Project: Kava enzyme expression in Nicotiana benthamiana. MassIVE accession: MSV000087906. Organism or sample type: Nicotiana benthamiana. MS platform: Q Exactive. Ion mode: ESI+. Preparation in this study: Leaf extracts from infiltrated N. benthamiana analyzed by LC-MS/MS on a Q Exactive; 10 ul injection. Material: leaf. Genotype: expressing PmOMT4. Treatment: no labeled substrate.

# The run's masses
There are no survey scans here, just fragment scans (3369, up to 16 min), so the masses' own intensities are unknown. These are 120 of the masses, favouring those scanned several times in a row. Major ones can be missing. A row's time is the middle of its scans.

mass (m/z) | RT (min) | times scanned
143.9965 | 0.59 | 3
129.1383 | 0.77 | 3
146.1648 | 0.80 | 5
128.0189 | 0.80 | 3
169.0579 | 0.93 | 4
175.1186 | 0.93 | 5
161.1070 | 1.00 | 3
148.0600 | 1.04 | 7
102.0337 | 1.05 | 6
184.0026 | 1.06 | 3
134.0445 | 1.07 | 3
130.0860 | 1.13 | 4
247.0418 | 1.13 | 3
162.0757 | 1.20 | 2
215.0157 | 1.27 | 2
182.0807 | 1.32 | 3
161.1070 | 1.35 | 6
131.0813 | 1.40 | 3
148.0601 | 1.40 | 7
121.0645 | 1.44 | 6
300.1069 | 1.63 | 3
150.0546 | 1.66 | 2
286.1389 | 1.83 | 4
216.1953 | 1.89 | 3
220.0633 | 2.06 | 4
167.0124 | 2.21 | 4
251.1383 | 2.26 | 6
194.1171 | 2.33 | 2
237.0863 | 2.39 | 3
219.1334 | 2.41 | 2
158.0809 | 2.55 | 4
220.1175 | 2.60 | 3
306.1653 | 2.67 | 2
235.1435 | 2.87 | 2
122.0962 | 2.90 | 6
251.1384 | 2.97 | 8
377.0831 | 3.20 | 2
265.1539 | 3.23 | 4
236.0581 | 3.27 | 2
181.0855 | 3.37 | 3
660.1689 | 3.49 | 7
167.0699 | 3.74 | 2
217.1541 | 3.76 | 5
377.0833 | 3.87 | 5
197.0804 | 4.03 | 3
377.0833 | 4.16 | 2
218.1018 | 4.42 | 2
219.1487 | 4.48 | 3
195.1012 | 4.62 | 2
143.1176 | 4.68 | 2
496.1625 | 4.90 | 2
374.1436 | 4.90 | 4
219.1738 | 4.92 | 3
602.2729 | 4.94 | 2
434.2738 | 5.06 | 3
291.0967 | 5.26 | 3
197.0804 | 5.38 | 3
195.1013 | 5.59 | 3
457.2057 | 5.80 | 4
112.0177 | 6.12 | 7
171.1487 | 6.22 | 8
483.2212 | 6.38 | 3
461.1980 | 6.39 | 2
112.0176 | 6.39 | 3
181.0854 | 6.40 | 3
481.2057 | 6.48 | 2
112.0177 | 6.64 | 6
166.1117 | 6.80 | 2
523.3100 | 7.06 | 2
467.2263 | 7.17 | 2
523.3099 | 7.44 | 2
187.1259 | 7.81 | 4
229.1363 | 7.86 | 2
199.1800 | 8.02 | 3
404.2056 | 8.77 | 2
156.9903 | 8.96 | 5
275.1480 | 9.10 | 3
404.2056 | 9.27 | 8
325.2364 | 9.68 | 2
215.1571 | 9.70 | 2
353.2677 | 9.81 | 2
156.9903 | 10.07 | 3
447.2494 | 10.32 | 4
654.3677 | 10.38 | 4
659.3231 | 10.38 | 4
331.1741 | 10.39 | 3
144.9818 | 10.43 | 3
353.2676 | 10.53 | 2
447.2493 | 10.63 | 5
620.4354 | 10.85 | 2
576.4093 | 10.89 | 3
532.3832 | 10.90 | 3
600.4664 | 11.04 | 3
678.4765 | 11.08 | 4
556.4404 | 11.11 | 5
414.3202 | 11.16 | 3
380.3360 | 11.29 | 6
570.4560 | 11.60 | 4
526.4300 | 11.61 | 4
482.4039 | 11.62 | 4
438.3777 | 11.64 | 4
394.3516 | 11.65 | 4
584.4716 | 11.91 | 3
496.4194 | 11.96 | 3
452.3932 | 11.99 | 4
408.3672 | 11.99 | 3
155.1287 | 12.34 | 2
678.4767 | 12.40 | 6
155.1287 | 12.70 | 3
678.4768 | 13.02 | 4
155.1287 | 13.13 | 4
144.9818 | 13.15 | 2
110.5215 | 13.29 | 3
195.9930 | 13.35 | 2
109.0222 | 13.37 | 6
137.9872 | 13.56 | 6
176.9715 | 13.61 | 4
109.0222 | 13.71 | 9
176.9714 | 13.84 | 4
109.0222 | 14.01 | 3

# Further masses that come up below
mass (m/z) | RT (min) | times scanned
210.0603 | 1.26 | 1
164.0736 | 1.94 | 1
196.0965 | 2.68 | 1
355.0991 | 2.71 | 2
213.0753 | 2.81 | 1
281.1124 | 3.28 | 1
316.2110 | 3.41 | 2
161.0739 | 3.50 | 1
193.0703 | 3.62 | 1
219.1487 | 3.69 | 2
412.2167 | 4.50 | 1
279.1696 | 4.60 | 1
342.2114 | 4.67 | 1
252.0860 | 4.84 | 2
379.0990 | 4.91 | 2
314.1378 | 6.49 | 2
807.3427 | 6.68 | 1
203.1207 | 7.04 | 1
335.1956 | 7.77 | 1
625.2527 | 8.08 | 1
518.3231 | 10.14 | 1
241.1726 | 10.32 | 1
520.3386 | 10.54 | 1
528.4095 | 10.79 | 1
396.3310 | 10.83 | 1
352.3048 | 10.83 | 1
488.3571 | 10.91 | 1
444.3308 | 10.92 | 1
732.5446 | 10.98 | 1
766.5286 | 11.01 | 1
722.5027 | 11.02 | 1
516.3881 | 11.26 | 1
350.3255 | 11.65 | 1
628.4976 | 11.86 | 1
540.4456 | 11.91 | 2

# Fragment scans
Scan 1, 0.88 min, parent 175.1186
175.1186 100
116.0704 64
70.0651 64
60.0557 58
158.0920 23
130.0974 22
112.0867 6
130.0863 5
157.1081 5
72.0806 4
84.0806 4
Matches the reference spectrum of Arginine. Formula C6H14N4O2, ion [M+H]+, structure NC(=N)NCCCC(N)C(=O)O. Stereochemistry is not determined.
Fragment ions:
  m/z 70.0651 C4H8N+
  m/z 72.0806 C4H10N+
  m/z 112.0867 C5H10N3+
  m/z 116.0704 C5H10NO2+ (*CCCC(N)C(=O)O)
  m/z 130.0974 C5H12N3O+
  m/z 157.1081 C6H13N4O+
  m/z 158.0920 C6H12N3O2+
  m/z 175.1186 C6H15N4O2+ precursor

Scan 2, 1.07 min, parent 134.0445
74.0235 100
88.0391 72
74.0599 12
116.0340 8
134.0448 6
[M+H]+ of C4H7NO4: Aspartic acid, NC(CC(=O)O)C(=O)O.
Fragment ions:
  m/z 74.0235 C2H4NO2+
  m/z 88.0391 C3H6NO2+
  m/z 116.0340 C4H6NO3+
  m/z 134.0448 C4H8NO4+ precursor
Chance of each structure for C4H7NO4 [M+H]+:
  0.97 Aspartic acid, NC(CC(=O)O)C(=O)O
  0.03 other

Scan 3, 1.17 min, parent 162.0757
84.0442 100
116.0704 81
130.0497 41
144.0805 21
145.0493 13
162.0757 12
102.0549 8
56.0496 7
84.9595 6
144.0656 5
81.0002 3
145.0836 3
[M+H]+ of Glutamic acid gamma methyl ester (C6H11NO4); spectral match. COC(=O)CCC(N)C(=O)O.
Fragment ions:
  m/z 56.0496 C3H6N+
  m/z 84.0442 C4H6NO+
  m/z 102.0549 C4H8NO2+ (*CCC(N)C(=O)O)
  m/z 116.0704 C5H10NO2+
  m/z 130.0497 C5H8NO3+
  m/z 144.0656 C6H10NO3+
  m/z 145.0493 C6H9O4+
  m/z 162.0757 C6H12NO4+ precursor

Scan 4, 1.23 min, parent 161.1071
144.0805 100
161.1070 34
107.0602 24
C10H12N2, seen as [M+H]+. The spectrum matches Anatabine, C1C=CCC(c2cccnc2)N1 (MSI level 2).
Fragment ions:
  m/z 107.0602 C6H7N2+
  m/z 144.0805 C10H10N+
  m/z 161.1070 C10H13N2+ precursor

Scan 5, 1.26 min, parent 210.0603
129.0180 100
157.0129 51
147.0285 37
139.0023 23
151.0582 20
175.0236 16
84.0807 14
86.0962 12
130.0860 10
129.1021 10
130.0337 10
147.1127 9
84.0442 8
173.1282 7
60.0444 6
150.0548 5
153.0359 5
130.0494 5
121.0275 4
[M+NH4]+ of C6H8O7, probably Citric acid, O=C(O)CC(O)(CC(=O)O)C(=O)O. Class: Carboxylic acids and derivatives.
Fragment ions:
  m/z 129.0180 C5H5O4+
  m/z 147.0285 C5H7O5+
  m/z 157.0129 C6H5O5+
  m/z 175.0236 C6H7O6+
Chance of each structure for C6H8O7 [M+NH4]+:
  0.88 Citric acid, O=C(O)CC(O)(CC(=O)O)C(=O)O
  0.12 other

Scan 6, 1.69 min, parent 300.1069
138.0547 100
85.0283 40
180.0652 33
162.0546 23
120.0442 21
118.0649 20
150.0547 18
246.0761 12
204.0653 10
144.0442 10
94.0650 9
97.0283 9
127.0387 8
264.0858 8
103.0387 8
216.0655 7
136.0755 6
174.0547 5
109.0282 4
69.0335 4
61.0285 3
Tentative: N-(4-carboxyphenyl)hexopyranosylamine (C13H17NO7, [M+H]+), O=C(O)c1ccc(NC2OC(CO)C(O)C(O)C2O)cc1, or a close isomer.
Fragment ions:
  m/z 69.0335 C4H5O+
  m/z 85.0283 C4H5O2+
  m/z 118.0649 C8H8N+
  m/z 120.0442 C7H6NO+
  m/z 138.0547 C7H8NO2+
  m/z 144.0442 C9H6NO+
  m/z 150.0547 C8H8NO2+
  m/z 162.0546 C9H8NO2+
  m/z 180.0652 C9H10NO3+
  m/z 204.0653 C11H10NO3+
  m/z 246.0761 C13H12NO4+

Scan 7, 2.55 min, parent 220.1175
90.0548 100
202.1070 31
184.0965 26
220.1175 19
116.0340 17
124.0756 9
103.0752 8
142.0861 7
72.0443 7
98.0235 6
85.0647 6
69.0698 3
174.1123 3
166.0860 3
C9H17NO5, seen as [M+H]+. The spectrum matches pantothenic acid, CC(C)(CO)C(O)C(=O)NCCC(=O)O (MSI level 2).
Fragment ions:
  m/z 69.0698 C5H9+
  m/z 72.0443 C3H6NO+
  m/z 85.0647 C5H9O+
  m/z 90.0548 C3H8NO2+
  m/z 98.0235 C4H4NO2+
  m/z 103.0752 C5H11O2+ (*C(O)C(C)(C)CO)
  m/z 116.0340 C4H6NO3+ (*C(=O)NCCC(=O)O)
  m/z 124.0756 C7H10NO+
  m/z 142.0861 C7H12NO2+
  m/z 166.0860 C9H12NO2+
  m/z 174.1123 C8H16NO3+
  m/z 184.0965 C9H14NO3+
  m/z 202.1070 C9H16NO4+
  m/z 220.1175 C9H18NO5+ precursor

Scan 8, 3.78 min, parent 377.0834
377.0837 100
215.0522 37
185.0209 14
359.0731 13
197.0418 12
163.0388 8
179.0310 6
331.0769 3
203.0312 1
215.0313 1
Level 2: Chlorogenic Acid | C16H18O9 | [M+Na]+ | O=C(C=Cc1ccc(O)c(O)c1)OC1CC(O)(C(=O)O)CC(O)C1O.
Fragment ions:
  m/z 163.0388 C9H7O3+ caffeoyl acylium
  m/z 179.0310 C7H8NaO4+
  m/z 185.0209 C9H6NaO3+
  m/z 197.0418 C7H10NaO5+
  m/z 215.0522 C7H12NaO6+
  m/z 359.0731 C16H16NaO8+
  m/z 377.0837 C16H18NaO9+ precursor

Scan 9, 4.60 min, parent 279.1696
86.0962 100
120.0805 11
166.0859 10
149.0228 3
Tentatively H-Leu-Phe-OH, CC(C)CC(N)C(=O)NC(Cc1ccccc1)C(=O)O or a related isomer (C15H22N2O3, [M+H]+).
Fragment ions:
  m/z 86.0962 C5H12N+
  m/z 120.0805 C8H10N+
  m/z 166.0859 C9H12NO2+

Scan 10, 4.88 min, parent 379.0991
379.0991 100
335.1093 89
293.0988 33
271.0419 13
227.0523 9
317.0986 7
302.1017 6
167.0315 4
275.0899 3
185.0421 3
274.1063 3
Tentatively O=C(O)CC(=O)OCC1OC(OCc2ccccc2)C(O)C(O)C1O or a related isomer (C16H20O9, [M+Na]+).
Fragment ions:
  m/z 167.0315 C6H8NaO4+
  m/z 227.0523 C8H12NaO6+
  m/z 271.0419 C9H12NaO8+
  m/z 293.0988 C13H18NaO6+
  m/z 317.0986 C15H18NaO6+
  m/z 335.1093 C15H20NaO7+
  m/z 379.0991 C16H20NaO9+ precursor

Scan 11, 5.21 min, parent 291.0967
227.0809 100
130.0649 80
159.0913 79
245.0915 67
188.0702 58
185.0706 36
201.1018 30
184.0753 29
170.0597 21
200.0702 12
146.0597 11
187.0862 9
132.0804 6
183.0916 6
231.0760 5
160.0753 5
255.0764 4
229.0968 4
Tentatively Malonyltryptophan, O=C(O)CC(=O)NC(Cc1c[nH]c2ccccc12)C(=O)O (C14H14N2O5, [M+H]+).
Fragment ions:
  m/z 130.0649 C9H8N+
  m/z 132.0804 C9H10N+
  m/z 146.0597 C9H8NO+
  m/z 159.0913 C10H11N2+
  m/z 160.0753 C10H10NO+
  m/z 170.0597 C11H8NO+
  m/z 183.0916 C12H11N2+
  m/z 184.0753 C12H10NO+
  m/z 185.0706 C11H9N2O+
  m/z 187.0862 C11H11N2O+
  m/z 188.0702 C11H10NO2+
  m/z 200.0702 C12H10NO2+
  m/z 201.1018 C12H13N2O+
  m/z 227.0809 C13H11N2O2+
  m/z 231.0760 C12H11N2O3+
  m/z 245.0915 C13H13N2O3+
Chance of each structure for C14H14N2O5 [M+H]+:
  0.68 Malonyltryptophan, O=C(O)CC(=O)NC(Cc1c[nH]c2ccccc12)C(=O)O
  0.32 other

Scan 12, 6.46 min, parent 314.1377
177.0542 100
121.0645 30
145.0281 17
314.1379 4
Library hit: feruloyltyramine; C18H19NO4; [M+H]+; COc1cc(C=CC(=O)NCCc2ccc(O)cc2)ccc1O.
Fragment ions:
  m/z 121.0645 C8H9O+ (*CCc1ccc(O)cc1)
  m/z 145.0281 C9H5O2+
  m/z 177.0542 C10H9O3+ feruloyl acylium
  m/z 314.1379 C18H20NO4+ precursor

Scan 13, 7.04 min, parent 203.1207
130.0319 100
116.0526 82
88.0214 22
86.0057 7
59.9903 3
[M+H]+ of C9H18N2OS, probably N,N-diethylmorpholine-4-carbothioamide, CCN(CC)C(=S)N1CCOCC1. Class: Oxazinanes.
Fragment ions:
  m/z 86.0057 C3H4NS+
  m/z 88.0214 C3H6NS+
  m/z 116.0526 C5H10NS+ (*C(=S)N(CC)CC)
  m/z 130.0319 C5H8NOS+ (*C(=S)N1CCOCC1)
Chance of each structure for C9H18N2OS [M+H]+:
  0.72 N,N-diethylmorpholine-4-carbothioamide, CCN(CC)C(=S)N1CCOCC1
  0.28 other

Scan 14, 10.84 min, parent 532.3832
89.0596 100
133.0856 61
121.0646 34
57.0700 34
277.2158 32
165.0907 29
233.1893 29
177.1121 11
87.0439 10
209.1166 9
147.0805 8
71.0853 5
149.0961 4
[M+NH4]+ of C28H50O8, probably CC(C)(C)CC(C)(C)c1ccc(OCCOCCOCCOCCOCCOCCOCCO)cc1.
Fragment ions:
  m/z 57.0700 C4H9+ (*C(C)(C)C)
  m/z 71.0853 C5H11+ (*CC(C)(C)C)
  m/z 87.0439 C4H7O2+
  m/z 121.0646 C8H9O+
  m/z 147.0805 C10H11O+
  m/z 149.0961 C10H13O+
  m/z 165.0907 C10H13O2+
  m/z 209.1166 C12H17O3+
  m/z 233.1893 C16H25O+ (*CCOc1ccc(C(C)(C)CC(C)(C)C)cc1)
  m/z 277.2158 C18H29O2+ (*CCOCCOc1ccc(C(C)(C)CC(C)(C)C)cc1)
Chance of each structure for C28H50O8 [M+NH4]+:
  0.78 CC(C)(C)CC(C)(C)c1ccc(OCCOCCOCCOCCOCCOCCOCCO)cc1
  0.22 other

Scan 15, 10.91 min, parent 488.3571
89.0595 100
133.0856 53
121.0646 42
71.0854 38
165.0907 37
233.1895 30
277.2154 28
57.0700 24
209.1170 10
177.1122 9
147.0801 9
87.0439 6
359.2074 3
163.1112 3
[M+NH4]+ of C26H46O7, probably CC(C)(C)CC(C)(C)c1ccc(OCCOCCOCCOCCOCCOCCO)cc1.
Fragment ions:
  m/z 57.0700 C4H9+ (*C(C)(C)C)
  m/z 71.0854 C5H11+ (*CC(C)(C)C)
  m/z 87.0439 C4H7O2+
  m/z 121.0646 C8H9O+
  m/z 147.0801 C10H11O+
  m/z 165.0907 C10H13O2+
  m/z 209.1170 C12H17O3+
  m/z 233.1895 C16H25O+ (*CCOc1ccc(C(C)(C)CC(C)(C)C)cc1)
Chance of each structure for C26H46O7 [M+NH4]+:
  0.76 CC(C)(C)CC(C)(C)c1ccc(OCCOCCOCCOCCOCCOCCO)cc1
  0.24 other

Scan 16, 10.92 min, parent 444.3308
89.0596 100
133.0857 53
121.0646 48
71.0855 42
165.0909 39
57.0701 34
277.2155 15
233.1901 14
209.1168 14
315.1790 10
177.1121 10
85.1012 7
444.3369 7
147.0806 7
[M+NH4]+ of C24H42O6, probably CC(C)(C)CC(C)(C)c1ccc(OCCOCCOCCOCCOCCO)cc1.
Fragment ions:
  m/z 57.0701 C4H9+ (*C(C)(C)C)
  m/z 71.0855 C5H11+ (*CC(C)(C)C)
  m/z 85.1012 C6H13+
  m/z 121.0646 C8H9O+
  m/z 147.0806 C10H11O+
  m/z 165.0909 C10H13O2+
  m/z 209.1168 C12H17O3+
  m/z 233.1901 C16H25O+ (*CCOc1ccc(C(C)(C)CC(C)(C)C)cc1)
  m/z 315.1790 C16H27O6+ (*c1ccc(OCCOCCOCCOCCOCCO)cc1)
Chance of each structure for C24H42O6 [M+NH4]+:
  0.74 CC(C)(C)CC(C)(C)c1ccc(OCCOCCOCCOCCOCCO)cc1
  0.26 other

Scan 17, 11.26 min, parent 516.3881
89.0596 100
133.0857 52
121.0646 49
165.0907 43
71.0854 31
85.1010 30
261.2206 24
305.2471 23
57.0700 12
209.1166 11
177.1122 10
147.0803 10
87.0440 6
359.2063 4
Tentatively CCCCCCCCCCc1ccc(OCCOCCOCCOCCOCCOCCO)cc1 or a related isomer (C28H50O7, [M+NH4]+).
Fragment ions:
  m/z 57.0700 C4H9+
  m/z 71.0854 C5H11+
  m/z 85.1010 C6H13+
  m/z 87.0440 C4H7O2+
  m/z 121.0646 C8H9O+
  m/z 147.0803 C10H11O+
  m/z 165.0907 C10H13O2+
  m/z 209.1166 C12H17O3+
  m/z 261.2206 C18H29O+
Chance of each structure for C28H50O7 [M+NH4]+:
  0.30 CCCCCCCCCCc1ccc(OCCOCCOCCOCCOCCOCCO)cc1
  0.03 CCCCCCCC(C)(C)c1ccc(OCCOCCOCCOCCOCCOCCO)cc1 (in silico)
  0.67 other

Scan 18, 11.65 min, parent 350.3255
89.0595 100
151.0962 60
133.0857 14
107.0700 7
Likely 2-[2-(2-tridecoxyethoxy)ethoxy]ethanol, CCCCCCCCCCCCCOCCOCCOCCO or a close isomer (C19H40O4, [M+NH4]+).
Fragment ions:
  m/z 107.0700 C4H11O3+
  m/z 151.0962 C6H15O4+

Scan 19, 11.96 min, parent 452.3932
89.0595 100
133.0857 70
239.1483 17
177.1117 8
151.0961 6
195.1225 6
Likely CCCCCCCCCCCCCCOCCOCCOCCOCCOCCO or a close isomer (C24H50O6, [M+NH4]+).
Fragment ions:
  m/z 151.0961 C6H15O4+
  m/z 195.1225 C8H19O5+
  m/z 239.1483 C10H23O6+

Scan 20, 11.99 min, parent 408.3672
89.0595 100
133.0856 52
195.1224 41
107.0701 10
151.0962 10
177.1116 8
Tentatively 2-[2-[2-(2-tetradecoxyethoxy)ethoxy]ethoxy]ethanol, CCCCCCCCCCCCCCOCCOCCOCCOCCO or a related isomer (C22H46O5, [M+NH4]+).
Fragment ions:
  m/z 107.0701 C4H11O3+
  m/z 151.0962 C6H15O4+
  m/z 195.1224 C8H19O5+

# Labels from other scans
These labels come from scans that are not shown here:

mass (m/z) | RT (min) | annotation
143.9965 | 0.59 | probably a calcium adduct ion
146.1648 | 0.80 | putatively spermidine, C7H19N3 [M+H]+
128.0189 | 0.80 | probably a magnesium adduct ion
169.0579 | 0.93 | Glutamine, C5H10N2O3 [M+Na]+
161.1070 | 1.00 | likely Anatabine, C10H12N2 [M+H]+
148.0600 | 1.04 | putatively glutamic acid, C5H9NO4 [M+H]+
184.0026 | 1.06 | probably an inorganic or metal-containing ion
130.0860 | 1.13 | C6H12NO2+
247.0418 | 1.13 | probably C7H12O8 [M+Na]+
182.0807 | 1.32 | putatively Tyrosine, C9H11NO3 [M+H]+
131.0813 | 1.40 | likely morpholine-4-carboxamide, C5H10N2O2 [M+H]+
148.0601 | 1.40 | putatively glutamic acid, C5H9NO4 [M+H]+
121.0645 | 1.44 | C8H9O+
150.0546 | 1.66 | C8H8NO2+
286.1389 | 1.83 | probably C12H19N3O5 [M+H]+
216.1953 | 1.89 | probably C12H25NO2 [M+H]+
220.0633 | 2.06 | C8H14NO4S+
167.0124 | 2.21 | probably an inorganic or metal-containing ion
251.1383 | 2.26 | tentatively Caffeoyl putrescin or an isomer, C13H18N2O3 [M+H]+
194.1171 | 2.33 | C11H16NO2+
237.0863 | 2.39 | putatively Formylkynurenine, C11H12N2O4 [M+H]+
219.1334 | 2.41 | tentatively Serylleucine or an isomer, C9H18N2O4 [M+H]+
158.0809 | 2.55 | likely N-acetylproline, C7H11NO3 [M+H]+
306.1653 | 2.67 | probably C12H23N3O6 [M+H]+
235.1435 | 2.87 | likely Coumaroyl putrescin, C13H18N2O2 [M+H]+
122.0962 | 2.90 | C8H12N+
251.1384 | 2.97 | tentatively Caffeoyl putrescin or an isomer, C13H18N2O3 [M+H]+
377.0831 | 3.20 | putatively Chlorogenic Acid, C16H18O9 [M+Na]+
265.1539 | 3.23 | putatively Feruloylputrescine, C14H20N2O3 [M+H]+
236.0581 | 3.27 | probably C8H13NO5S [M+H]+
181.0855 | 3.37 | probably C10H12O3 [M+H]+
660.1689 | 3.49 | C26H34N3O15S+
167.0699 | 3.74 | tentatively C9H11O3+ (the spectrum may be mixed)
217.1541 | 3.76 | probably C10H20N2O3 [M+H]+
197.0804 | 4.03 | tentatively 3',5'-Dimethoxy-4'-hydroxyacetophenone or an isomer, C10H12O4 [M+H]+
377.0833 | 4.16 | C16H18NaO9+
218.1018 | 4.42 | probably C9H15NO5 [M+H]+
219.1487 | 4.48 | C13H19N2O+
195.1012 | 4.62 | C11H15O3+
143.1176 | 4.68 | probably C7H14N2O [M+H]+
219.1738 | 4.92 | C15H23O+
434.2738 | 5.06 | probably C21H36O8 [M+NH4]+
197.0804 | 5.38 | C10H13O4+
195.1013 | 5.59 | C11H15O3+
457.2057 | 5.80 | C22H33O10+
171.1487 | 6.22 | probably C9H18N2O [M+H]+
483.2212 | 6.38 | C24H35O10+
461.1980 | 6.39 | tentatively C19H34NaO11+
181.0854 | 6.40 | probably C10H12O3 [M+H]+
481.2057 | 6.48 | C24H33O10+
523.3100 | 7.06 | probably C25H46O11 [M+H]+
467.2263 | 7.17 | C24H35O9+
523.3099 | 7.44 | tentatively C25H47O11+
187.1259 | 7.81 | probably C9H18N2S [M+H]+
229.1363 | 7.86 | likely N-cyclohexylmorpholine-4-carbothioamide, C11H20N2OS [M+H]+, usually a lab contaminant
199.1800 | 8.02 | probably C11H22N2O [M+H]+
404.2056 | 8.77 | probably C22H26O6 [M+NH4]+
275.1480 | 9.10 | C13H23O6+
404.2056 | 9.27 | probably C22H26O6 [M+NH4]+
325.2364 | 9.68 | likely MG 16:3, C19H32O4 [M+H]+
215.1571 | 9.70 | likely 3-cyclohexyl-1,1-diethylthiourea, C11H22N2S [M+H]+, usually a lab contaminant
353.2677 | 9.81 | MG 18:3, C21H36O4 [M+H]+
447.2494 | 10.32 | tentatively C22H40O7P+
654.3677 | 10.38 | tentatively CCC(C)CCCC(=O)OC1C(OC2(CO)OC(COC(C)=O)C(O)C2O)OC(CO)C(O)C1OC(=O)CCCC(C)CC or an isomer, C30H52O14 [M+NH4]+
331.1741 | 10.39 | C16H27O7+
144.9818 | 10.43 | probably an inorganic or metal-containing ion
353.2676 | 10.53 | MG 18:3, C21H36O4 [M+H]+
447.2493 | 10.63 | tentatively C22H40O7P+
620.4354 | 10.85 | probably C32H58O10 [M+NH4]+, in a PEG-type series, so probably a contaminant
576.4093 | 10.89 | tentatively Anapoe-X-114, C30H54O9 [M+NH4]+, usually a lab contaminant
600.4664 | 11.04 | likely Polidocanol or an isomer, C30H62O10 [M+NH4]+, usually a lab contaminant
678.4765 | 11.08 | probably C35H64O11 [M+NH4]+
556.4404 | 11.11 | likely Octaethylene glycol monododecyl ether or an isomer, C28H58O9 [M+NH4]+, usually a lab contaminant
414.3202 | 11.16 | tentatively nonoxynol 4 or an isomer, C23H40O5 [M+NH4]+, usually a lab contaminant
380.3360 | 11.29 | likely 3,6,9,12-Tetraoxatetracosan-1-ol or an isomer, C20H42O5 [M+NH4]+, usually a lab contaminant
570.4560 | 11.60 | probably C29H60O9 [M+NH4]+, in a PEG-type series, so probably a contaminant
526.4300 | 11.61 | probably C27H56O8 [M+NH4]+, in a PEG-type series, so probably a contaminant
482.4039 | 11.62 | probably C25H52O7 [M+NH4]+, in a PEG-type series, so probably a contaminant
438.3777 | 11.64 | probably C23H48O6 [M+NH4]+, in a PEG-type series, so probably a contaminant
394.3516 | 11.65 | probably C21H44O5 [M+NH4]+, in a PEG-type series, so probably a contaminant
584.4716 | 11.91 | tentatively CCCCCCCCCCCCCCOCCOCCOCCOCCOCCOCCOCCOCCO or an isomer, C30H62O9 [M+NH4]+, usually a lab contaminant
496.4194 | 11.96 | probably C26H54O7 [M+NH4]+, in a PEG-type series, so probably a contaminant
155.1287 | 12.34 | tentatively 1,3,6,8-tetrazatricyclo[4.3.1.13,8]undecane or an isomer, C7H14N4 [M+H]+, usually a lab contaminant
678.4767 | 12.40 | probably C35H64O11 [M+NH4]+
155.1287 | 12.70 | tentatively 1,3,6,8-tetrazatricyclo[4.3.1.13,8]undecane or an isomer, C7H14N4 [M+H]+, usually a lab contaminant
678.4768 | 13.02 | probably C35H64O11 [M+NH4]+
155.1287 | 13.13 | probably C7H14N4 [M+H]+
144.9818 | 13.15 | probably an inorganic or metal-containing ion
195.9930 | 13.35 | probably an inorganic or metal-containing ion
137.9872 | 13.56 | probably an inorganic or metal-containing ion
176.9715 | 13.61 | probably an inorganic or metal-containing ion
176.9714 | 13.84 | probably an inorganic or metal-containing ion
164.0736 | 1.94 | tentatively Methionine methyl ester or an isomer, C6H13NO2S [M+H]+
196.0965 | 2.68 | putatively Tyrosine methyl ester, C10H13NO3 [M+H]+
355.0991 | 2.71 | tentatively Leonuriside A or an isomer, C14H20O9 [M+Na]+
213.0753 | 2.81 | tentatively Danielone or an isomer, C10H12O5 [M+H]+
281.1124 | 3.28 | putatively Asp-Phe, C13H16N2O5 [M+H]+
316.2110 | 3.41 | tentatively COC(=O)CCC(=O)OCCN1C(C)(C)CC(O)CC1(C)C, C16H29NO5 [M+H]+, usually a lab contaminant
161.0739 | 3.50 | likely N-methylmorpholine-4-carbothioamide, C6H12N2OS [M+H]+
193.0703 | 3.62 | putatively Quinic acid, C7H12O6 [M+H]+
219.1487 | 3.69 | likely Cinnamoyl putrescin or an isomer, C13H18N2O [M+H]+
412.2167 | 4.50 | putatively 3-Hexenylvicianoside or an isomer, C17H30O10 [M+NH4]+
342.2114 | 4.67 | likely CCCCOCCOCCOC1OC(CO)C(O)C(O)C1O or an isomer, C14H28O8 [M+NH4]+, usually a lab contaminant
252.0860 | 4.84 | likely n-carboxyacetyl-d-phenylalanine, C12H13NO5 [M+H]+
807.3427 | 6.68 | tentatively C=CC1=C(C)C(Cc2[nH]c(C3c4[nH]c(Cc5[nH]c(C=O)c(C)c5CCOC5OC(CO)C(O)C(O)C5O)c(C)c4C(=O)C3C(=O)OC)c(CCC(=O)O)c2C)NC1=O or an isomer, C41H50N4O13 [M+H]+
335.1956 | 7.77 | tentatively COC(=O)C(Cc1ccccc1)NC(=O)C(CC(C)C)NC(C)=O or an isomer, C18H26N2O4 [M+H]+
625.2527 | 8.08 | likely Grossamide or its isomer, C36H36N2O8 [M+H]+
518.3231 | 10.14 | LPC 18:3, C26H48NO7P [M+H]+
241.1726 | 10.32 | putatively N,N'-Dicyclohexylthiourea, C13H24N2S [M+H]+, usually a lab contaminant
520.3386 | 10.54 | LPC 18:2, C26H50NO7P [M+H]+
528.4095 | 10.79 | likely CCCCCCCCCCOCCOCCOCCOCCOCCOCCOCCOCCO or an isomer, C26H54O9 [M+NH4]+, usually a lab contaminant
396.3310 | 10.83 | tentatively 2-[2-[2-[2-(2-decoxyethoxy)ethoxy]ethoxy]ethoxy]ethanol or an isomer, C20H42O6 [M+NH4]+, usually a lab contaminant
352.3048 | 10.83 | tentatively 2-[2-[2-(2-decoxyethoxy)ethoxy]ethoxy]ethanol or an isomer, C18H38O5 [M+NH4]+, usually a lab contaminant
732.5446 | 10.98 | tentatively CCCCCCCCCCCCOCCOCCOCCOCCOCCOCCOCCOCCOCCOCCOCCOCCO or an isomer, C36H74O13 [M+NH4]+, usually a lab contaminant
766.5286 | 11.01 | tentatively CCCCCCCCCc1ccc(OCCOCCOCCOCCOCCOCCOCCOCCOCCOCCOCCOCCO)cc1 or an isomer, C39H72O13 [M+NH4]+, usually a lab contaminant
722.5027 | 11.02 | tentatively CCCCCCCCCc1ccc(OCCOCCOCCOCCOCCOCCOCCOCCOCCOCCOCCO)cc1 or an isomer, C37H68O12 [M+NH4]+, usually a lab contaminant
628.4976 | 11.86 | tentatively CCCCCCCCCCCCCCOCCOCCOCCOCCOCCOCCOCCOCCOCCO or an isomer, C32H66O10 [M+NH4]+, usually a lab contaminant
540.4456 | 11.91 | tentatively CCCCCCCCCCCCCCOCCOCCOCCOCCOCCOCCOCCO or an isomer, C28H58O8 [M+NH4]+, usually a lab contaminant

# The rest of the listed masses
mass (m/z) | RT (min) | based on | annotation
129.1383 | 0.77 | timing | probably [M+H-NH3]+ of the molecule that gives 146.1648 (putatively spermidine)
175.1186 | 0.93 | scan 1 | putatively Arginine, C6H14N4O2 [M+H]+
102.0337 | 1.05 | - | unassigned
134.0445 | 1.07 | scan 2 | Aspartic acid, C4H7NO4 [M+H]+
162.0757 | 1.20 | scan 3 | putatively Glutamic acid gamma methyl ester, C6H11NO4 [M+H]+
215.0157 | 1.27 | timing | probably [M+Na]+ of the molecule that gives 210.0603 (likely Citric acid)
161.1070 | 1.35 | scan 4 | putatively Anatabine, C10H12N2 [M+H]+
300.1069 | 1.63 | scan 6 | tentatively N-(4-carboxyphenyl)hexopyranosylamine or an isomer, C13H17NO7 [M+H]+
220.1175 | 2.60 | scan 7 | putatively pantothenic acid, C9H17NO5 [M+H]+
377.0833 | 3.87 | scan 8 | putatively Chlorogenic Acid, C16H18O9 [M+Na]+
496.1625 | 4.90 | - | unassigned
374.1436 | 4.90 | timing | probably [M+NH4]+ of the molecule that gives 379.0990 (tentatively O=C(O)CC(=O)OCC1OC(OCc2ccccc2)C(O)C(O)C1O or an isomer)
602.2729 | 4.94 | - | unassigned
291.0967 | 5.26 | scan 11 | tentatively Malonyltryptophan, C14H14N2O5 [M+H]+
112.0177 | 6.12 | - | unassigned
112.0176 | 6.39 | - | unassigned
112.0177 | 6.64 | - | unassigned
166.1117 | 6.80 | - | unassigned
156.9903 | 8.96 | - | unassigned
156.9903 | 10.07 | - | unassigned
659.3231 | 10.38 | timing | probably [M+Na]+ of the molecule that gives 654.3677 (C30H52O14)
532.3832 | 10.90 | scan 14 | likely CC(C)(C)CC(C)(C)c1ccc(OCCOCCOCCOCCOCCOCCOCCO)cc1, C28H50O8 [M+NH4]+, usually a lab contaminant
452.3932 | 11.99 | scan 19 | likely CCCCCCCCCCCCCCOCCOCCOCCOCCOCCO or an isomer, C24H50O6 [M+NH4]+, usually a lab contaminant
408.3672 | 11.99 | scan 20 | tentatively 2-[2-[2-(2-tetradecoxyethoxy)ethoxy]ethoxy]ethanol or an isomer, C22H46O5 [M+NH4]+, usually a lab contaminant
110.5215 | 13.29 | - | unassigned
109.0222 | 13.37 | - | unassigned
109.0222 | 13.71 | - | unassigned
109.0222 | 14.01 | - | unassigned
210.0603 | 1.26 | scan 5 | likely Citric acid, C6H8O7 [M+NH4]+
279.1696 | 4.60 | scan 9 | tentatively H-Leu-Phe-OH or an isomer, C15H22N2O3 [M+H]+
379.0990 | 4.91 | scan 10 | tentatively O=C(O)CC(=O)OCC1OC(OCc2ccccc2)C(O)C(O)C1O or an isomer, C16H20O9 [M+Na]+
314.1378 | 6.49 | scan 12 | putatively feruloyltyramine, C18H19NO4 [M+H]+
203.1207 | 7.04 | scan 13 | likely N,N-diethylmorpholine-4-carbothioamide, C9H18N2OS [M+H]+, usually a lab contaminant
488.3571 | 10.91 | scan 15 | likely CC(C)(C)CC(C)(C)c1ccc(OCCOCCOCCOCCOCCOCCO)cc1, C26H46O7 [M+NH4]+, usually a lab contaminant
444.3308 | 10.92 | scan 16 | likely CC(C)(C)CC(C)(C)c1ccc(OCCOCCOCCOCCOCCO)cc1, C24H42O6 [M+NH4]+, usually a lab contaminant
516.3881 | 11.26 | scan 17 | tentatively CCCCCCCCCCc1ccc(OCCOCCOCCOCCOCCOCCO)cc1 or an isomer, C28H50O7 [M+NH4]+, usually a lab contaminant
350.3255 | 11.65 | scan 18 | likely 2-[2-(2-tridecoxyethoxy)ethoxy]ethanol or an isomer, C19H40O4 [M+NH4]+, usually a lab contaminant

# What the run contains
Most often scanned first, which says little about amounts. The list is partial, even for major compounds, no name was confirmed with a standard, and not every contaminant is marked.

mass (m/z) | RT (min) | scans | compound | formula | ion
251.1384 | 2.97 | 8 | tentatively Caffeoyl putrescin or an isomer | C13H18N2O3 | [M+H]+
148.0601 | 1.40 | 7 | putatively glutamic acid | C5H9NO4 | [M+H]+
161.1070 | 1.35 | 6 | putatively Anatabine | C10H12N2 | [M+H]+
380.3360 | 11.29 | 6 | likely 3,6,9,12-Tetraoxatetracosan-1-ol or an isomer, usually a lab contaminant | C20H42O5 | [M+NH4]+
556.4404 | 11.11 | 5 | likely Octaethylene glycol monododecyl ether or an isomer, usually a lab contaminant | C28H58O9 | [M+NH4]+
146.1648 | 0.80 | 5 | putatively spermidine | C7H19N3 | [M+H]+
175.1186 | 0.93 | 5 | putatively Arginine | C6H14N4O2 | [M+H]+
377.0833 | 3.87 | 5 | putatively Chlorogenic Acid | C16H18O9 | [M+Na]+
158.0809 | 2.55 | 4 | likely N-acetylproline | C7H11NO3 | [M+H]+
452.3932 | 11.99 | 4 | likely CCCCCCCCCCCCCCOCCOCCOCCOCCOCCO or an isomer, usually a lab contaminant | C24H50O6 | [M+NH4]+
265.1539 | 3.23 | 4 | putatively Feruloylputrescine | C14H20N2O3 | [M+H]+
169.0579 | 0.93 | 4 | Glutamine | C5H10N2O3 | [M+Na]+
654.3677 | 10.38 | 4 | tentatively CCC(C)CCCC(=O)OC1C(OC2(CO)OC(COC(C)=O)C(O)C2O)OC(CO)C(O)C1OC(=O)CCCC(C)CC or an isomer | C30H52O14 | [M+NH4]+
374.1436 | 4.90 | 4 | tentatively O=C(O)CC(=O)OCC1OC(OCc2ccccc2)C(O)C(O)C1O or an isomer | C16H20O9 | probably [M+NH4]+
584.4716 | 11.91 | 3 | tentatively CCCCCCCCCCCCCCOCCOCCOCCOCCOCCOCCOCCOCCO or an isomer, usually a lab contaminant | C30H62O9 | [M+NH4]+
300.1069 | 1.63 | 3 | tentatively N-(4-carboxyphenyl)hexopyranosylamine or an isomer | C13H17NO7 | [M+H]+
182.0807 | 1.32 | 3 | putatively Tyrosine | C9H11NO3 | [M+H]+
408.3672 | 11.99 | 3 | tentatively 2-[2-[2-(2-tetradecoxyethoxy)ethoxy]ethoxy]ethanol or an isomer, usually a lab contaminant | C22H46O5 | [M+NH4]+
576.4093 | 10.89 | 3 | tentatively Anapoe-X-114, usually a lab contaminant | C30H54O9 | [M+NH4]+
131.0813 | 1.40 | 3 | likely morpholine-4-carboxamide | C5H10N2O2 | [M+H]+
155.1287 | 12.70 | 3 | tentatively 1,3,6,8-tetrazatricyclo[4.3.1.13,8]undecane or an isomer, usually a lab contaminant | C7H14N4 | [M+H]+
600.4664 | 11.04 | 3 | likely Polidocanol or an isomer, usually a lab contaminant | C30H62O10 | [M+NH4]+
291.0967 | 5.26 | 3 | tentatively Malonyltryptophan | C14H14N2O5 | [M+H]+
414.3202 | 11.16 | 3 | tentatively nonoxynol 4 or an isomer, usually a lab contaminant | C23H40O5 | [M+NH4]+
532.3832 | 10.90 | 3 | likely CC(C)(C)CC(C)(C)c1ccc(OCCOCCOCCOCCOCCOCCOCCO)cc1, usually a lab contaminant | C28H50O8 | [M+NH4]+
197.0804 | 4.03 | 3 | tentatively 3',5'-Dimethoxy-4'-hydroxyacetophenone or an isomer | C10H12O4 | [M+H]+
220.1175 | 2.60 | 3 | putatively pantothenic acid | C9H17NO5 | [M+H]+
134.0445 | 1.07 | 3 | Aspartic acid | C4H7NO4 | [M+H]+
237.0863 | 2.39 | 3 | putatively Formylkynurenine | C11H12N2O4 | [M+H]+
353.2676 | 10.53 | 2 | MG 18:3 | C21H36O4 | [M+H]+
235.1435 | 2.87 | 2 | likely Coumaroyl putrescin | C13H18N2O2 | [M+H]+
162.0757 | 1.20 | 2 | putatively Glutamic acid gamma methyl ester | C6H11NO4 | [M+H]+
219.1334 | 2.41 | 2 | tentatively Serylleucine or an isomer | C9H18N2O4 | [M+H]+
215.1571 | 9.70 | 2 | likely 3-cyclohexyl-1,1-diethylthiourea, usually a lab contaminant | C11H22N2S | [M+H]+
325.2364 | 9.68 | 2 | likely MG 16:3 | C19H32O4 | [M+H]+
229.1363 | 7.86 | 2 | likely N-cyclohexylmorpholine-4-carbothioamide, usually a lab contaminant | C11H20N2OS | [M+H]+
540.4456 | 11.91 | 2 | tentatively CCCCCCCCCCCCCCOCCOCCOCCOCCOCCOCCOCCO or an isomer, usually a lab contaminant | C28H58O8 | [M+NH4]+
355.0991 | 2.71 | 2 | tentatively Leonuriside A or an isomer | C14H20O9 | [M+Na]+
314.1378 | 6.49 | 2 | putatively feruloyltyramine | C18H19NO4 | [M+H]+
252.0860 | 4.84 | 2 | likely n-carboxyacetyl-d-phenylalanine | C12H13NO5 | [M+H]+
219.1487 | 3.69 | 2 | likely Cinnamoyl putrescin or an isomer | C13H18N2O | [M+H]+
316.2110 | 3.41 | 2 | tentatively COC(=O)CCC(=O)OCCN1C(C)(C)CC(O)CC1(C)C, usually a lab contaminant | C16H29NO5 | [M+H]+
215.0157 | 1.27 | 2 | likely Citric acid | C6H8O7 | probably [M+Na]+
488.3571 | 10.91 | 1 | likely CC(C)(C)CC(C)(C)c1ccc(OCCOCCOCCOCCOCCOCCO)cc1, usually a lab contaminant | C26H46O7 | [M+NH4]+
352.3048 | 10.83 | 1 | tentatively 2-[2-[2-(2-decoxyethoxy)ethoxy]ethoxy]ethanol or an isomer, usually a lab contaminant | C18H38O5 | [M+NH4]+
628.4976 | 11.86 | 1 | tentatively CCCCCCCCCCCCCCOCCOCCOCCOCCOCCOCCOCCOCCOCCO or an isomer, usually a lab contaminant | C32H66O10 | [M+NH4]+
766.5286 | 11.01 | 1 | tentatively CCCCCCCCCc1ccc(OCCOCCOCCOCCOCCOCCOCCOCCOCCOCCOCCOCCO)cc1 or an isomer, usually a lab contaminant | C39H72O13 | [M+NH4]+
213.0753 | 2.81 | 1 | tentatively Danielone or an isomer | C10H12O5 | [M+H]+
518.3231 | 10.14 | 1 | LPC 18:3 | C26H48NO7P | [M+H]+
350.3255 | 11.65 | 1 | likely 2-[2-(2-tridecoxyethoxy)ethoxy]ethanol or an isomer, usually a lab contaminant | C19H40O4 | [M+NH4]+
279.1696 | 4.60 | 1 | tentatively H-Leu-Phe-OH or an isomer | C15H22N2O3 | [M+H]+
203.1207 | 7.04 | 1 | likely N,N-diethylmorpholine-4-carbothioamide, usually a lab contaminant | C9H18N2OS | [M+H]+
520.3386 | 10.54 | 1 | LPC 18:2 | C26H50NO7P | [M+H]+
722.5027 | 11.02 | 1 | tentatively CCCCCCCCCc1ccc(OCCOCCOCCOCCOCCOCCOCCOCCOCCOCCOCCO)cc1 or an isomer, usually a lab contaminant | C37H68O12 | [M+NH4]+
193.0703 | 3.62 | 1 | putatively Quinic acid | C7H12O6 | [M+H]+
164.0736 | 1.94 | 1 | tentatively Methionine methyl ester or an isomer | C6H13NO2S | [M+H]+
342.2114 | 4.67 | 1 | likely CCCCOCCOCCOC1OC(CO)C(O)C(O)C1O or an isomer, usually a lab contaminant | C14H28O8 | [M+NH4]+
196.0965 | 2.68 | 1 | putatively Tyrosine methyl ester | C10H13NO3 | [M+H]+
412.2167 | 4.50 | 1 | putatively 3-Hexenylvicianoside or an isomer | C17H30O10 | [M+NH4]+
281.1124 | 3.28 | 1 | putatively Asp-Phe | C13H16N2O5 | [M+H]+
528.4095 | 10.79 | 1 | likely CCCCCCCCCCOCCOCCOCCOCCOCCOCCOCCOCCO or an isomer, usually a lab contaminant | C26H54O9 | [M+NH4]+
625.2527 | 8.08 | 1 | likely Grossamide or its isomer | C36H36N2O8 | [M+H]+
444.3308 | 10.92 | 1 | likely CC(C)(C)CC(C)(C)c1ccc(OCCOCCOCCOCCOCCO)cc1, usually a lab contaminant | C24H42O6 | [M+NH4]+
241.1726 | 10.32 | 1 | putatively N,N'-Dicyclohexylthiourea, usually a lab contaminant | C13H24N2S | [M+H]+
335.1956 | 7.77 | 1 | tentatively COC(=O)C(Cc1ccccc1)NC(=O)C(CC(C)C)NC(C)=O or an isomer | C18H26N2O4 | [M+H]+
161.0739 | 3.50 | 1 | likely N-methylmorpholine-4-carbothioamide | C6H12N2OS | [M+H]+
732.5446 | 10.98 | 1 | tentatively CCCCCCCCCCCCOCCOCCOCCOCCOCCOCCOCCOCCOCCOCCOCCOCCO or an isomer, usually a lab contaminant | C36H74O13 | [M+NH4]+
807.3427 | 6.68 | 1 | tentatively C=CC1=C(C)C(Cc2[nH]c(C3c4[nH]c(Cc5[nH]c(C=O)c(C)c5CCOC5OC(CO)C(O)C(O)C5O)c(C)c4C(=O)C3C(=O)OC)c(CCC(=O)O)c2C)NC1=O or an isomer | C41H50N4O13 | [M+H]+
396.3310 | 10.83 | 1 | tentatively 2-[2-[2-[2-(2-decoxyethoxy)ethoxy]ethoxy]ethoxy]ethanol or an isomer, usually a lab contaminant | C20H42O6 | [M+NH4]+
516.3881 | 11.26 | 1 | tentatively CCCCCCCCCCc1ccc(OCCOCCOCCOCCOCCOCCO)cc1 or an isomer, usually a lab contaminant | C28H50O7 | [M+NH4]+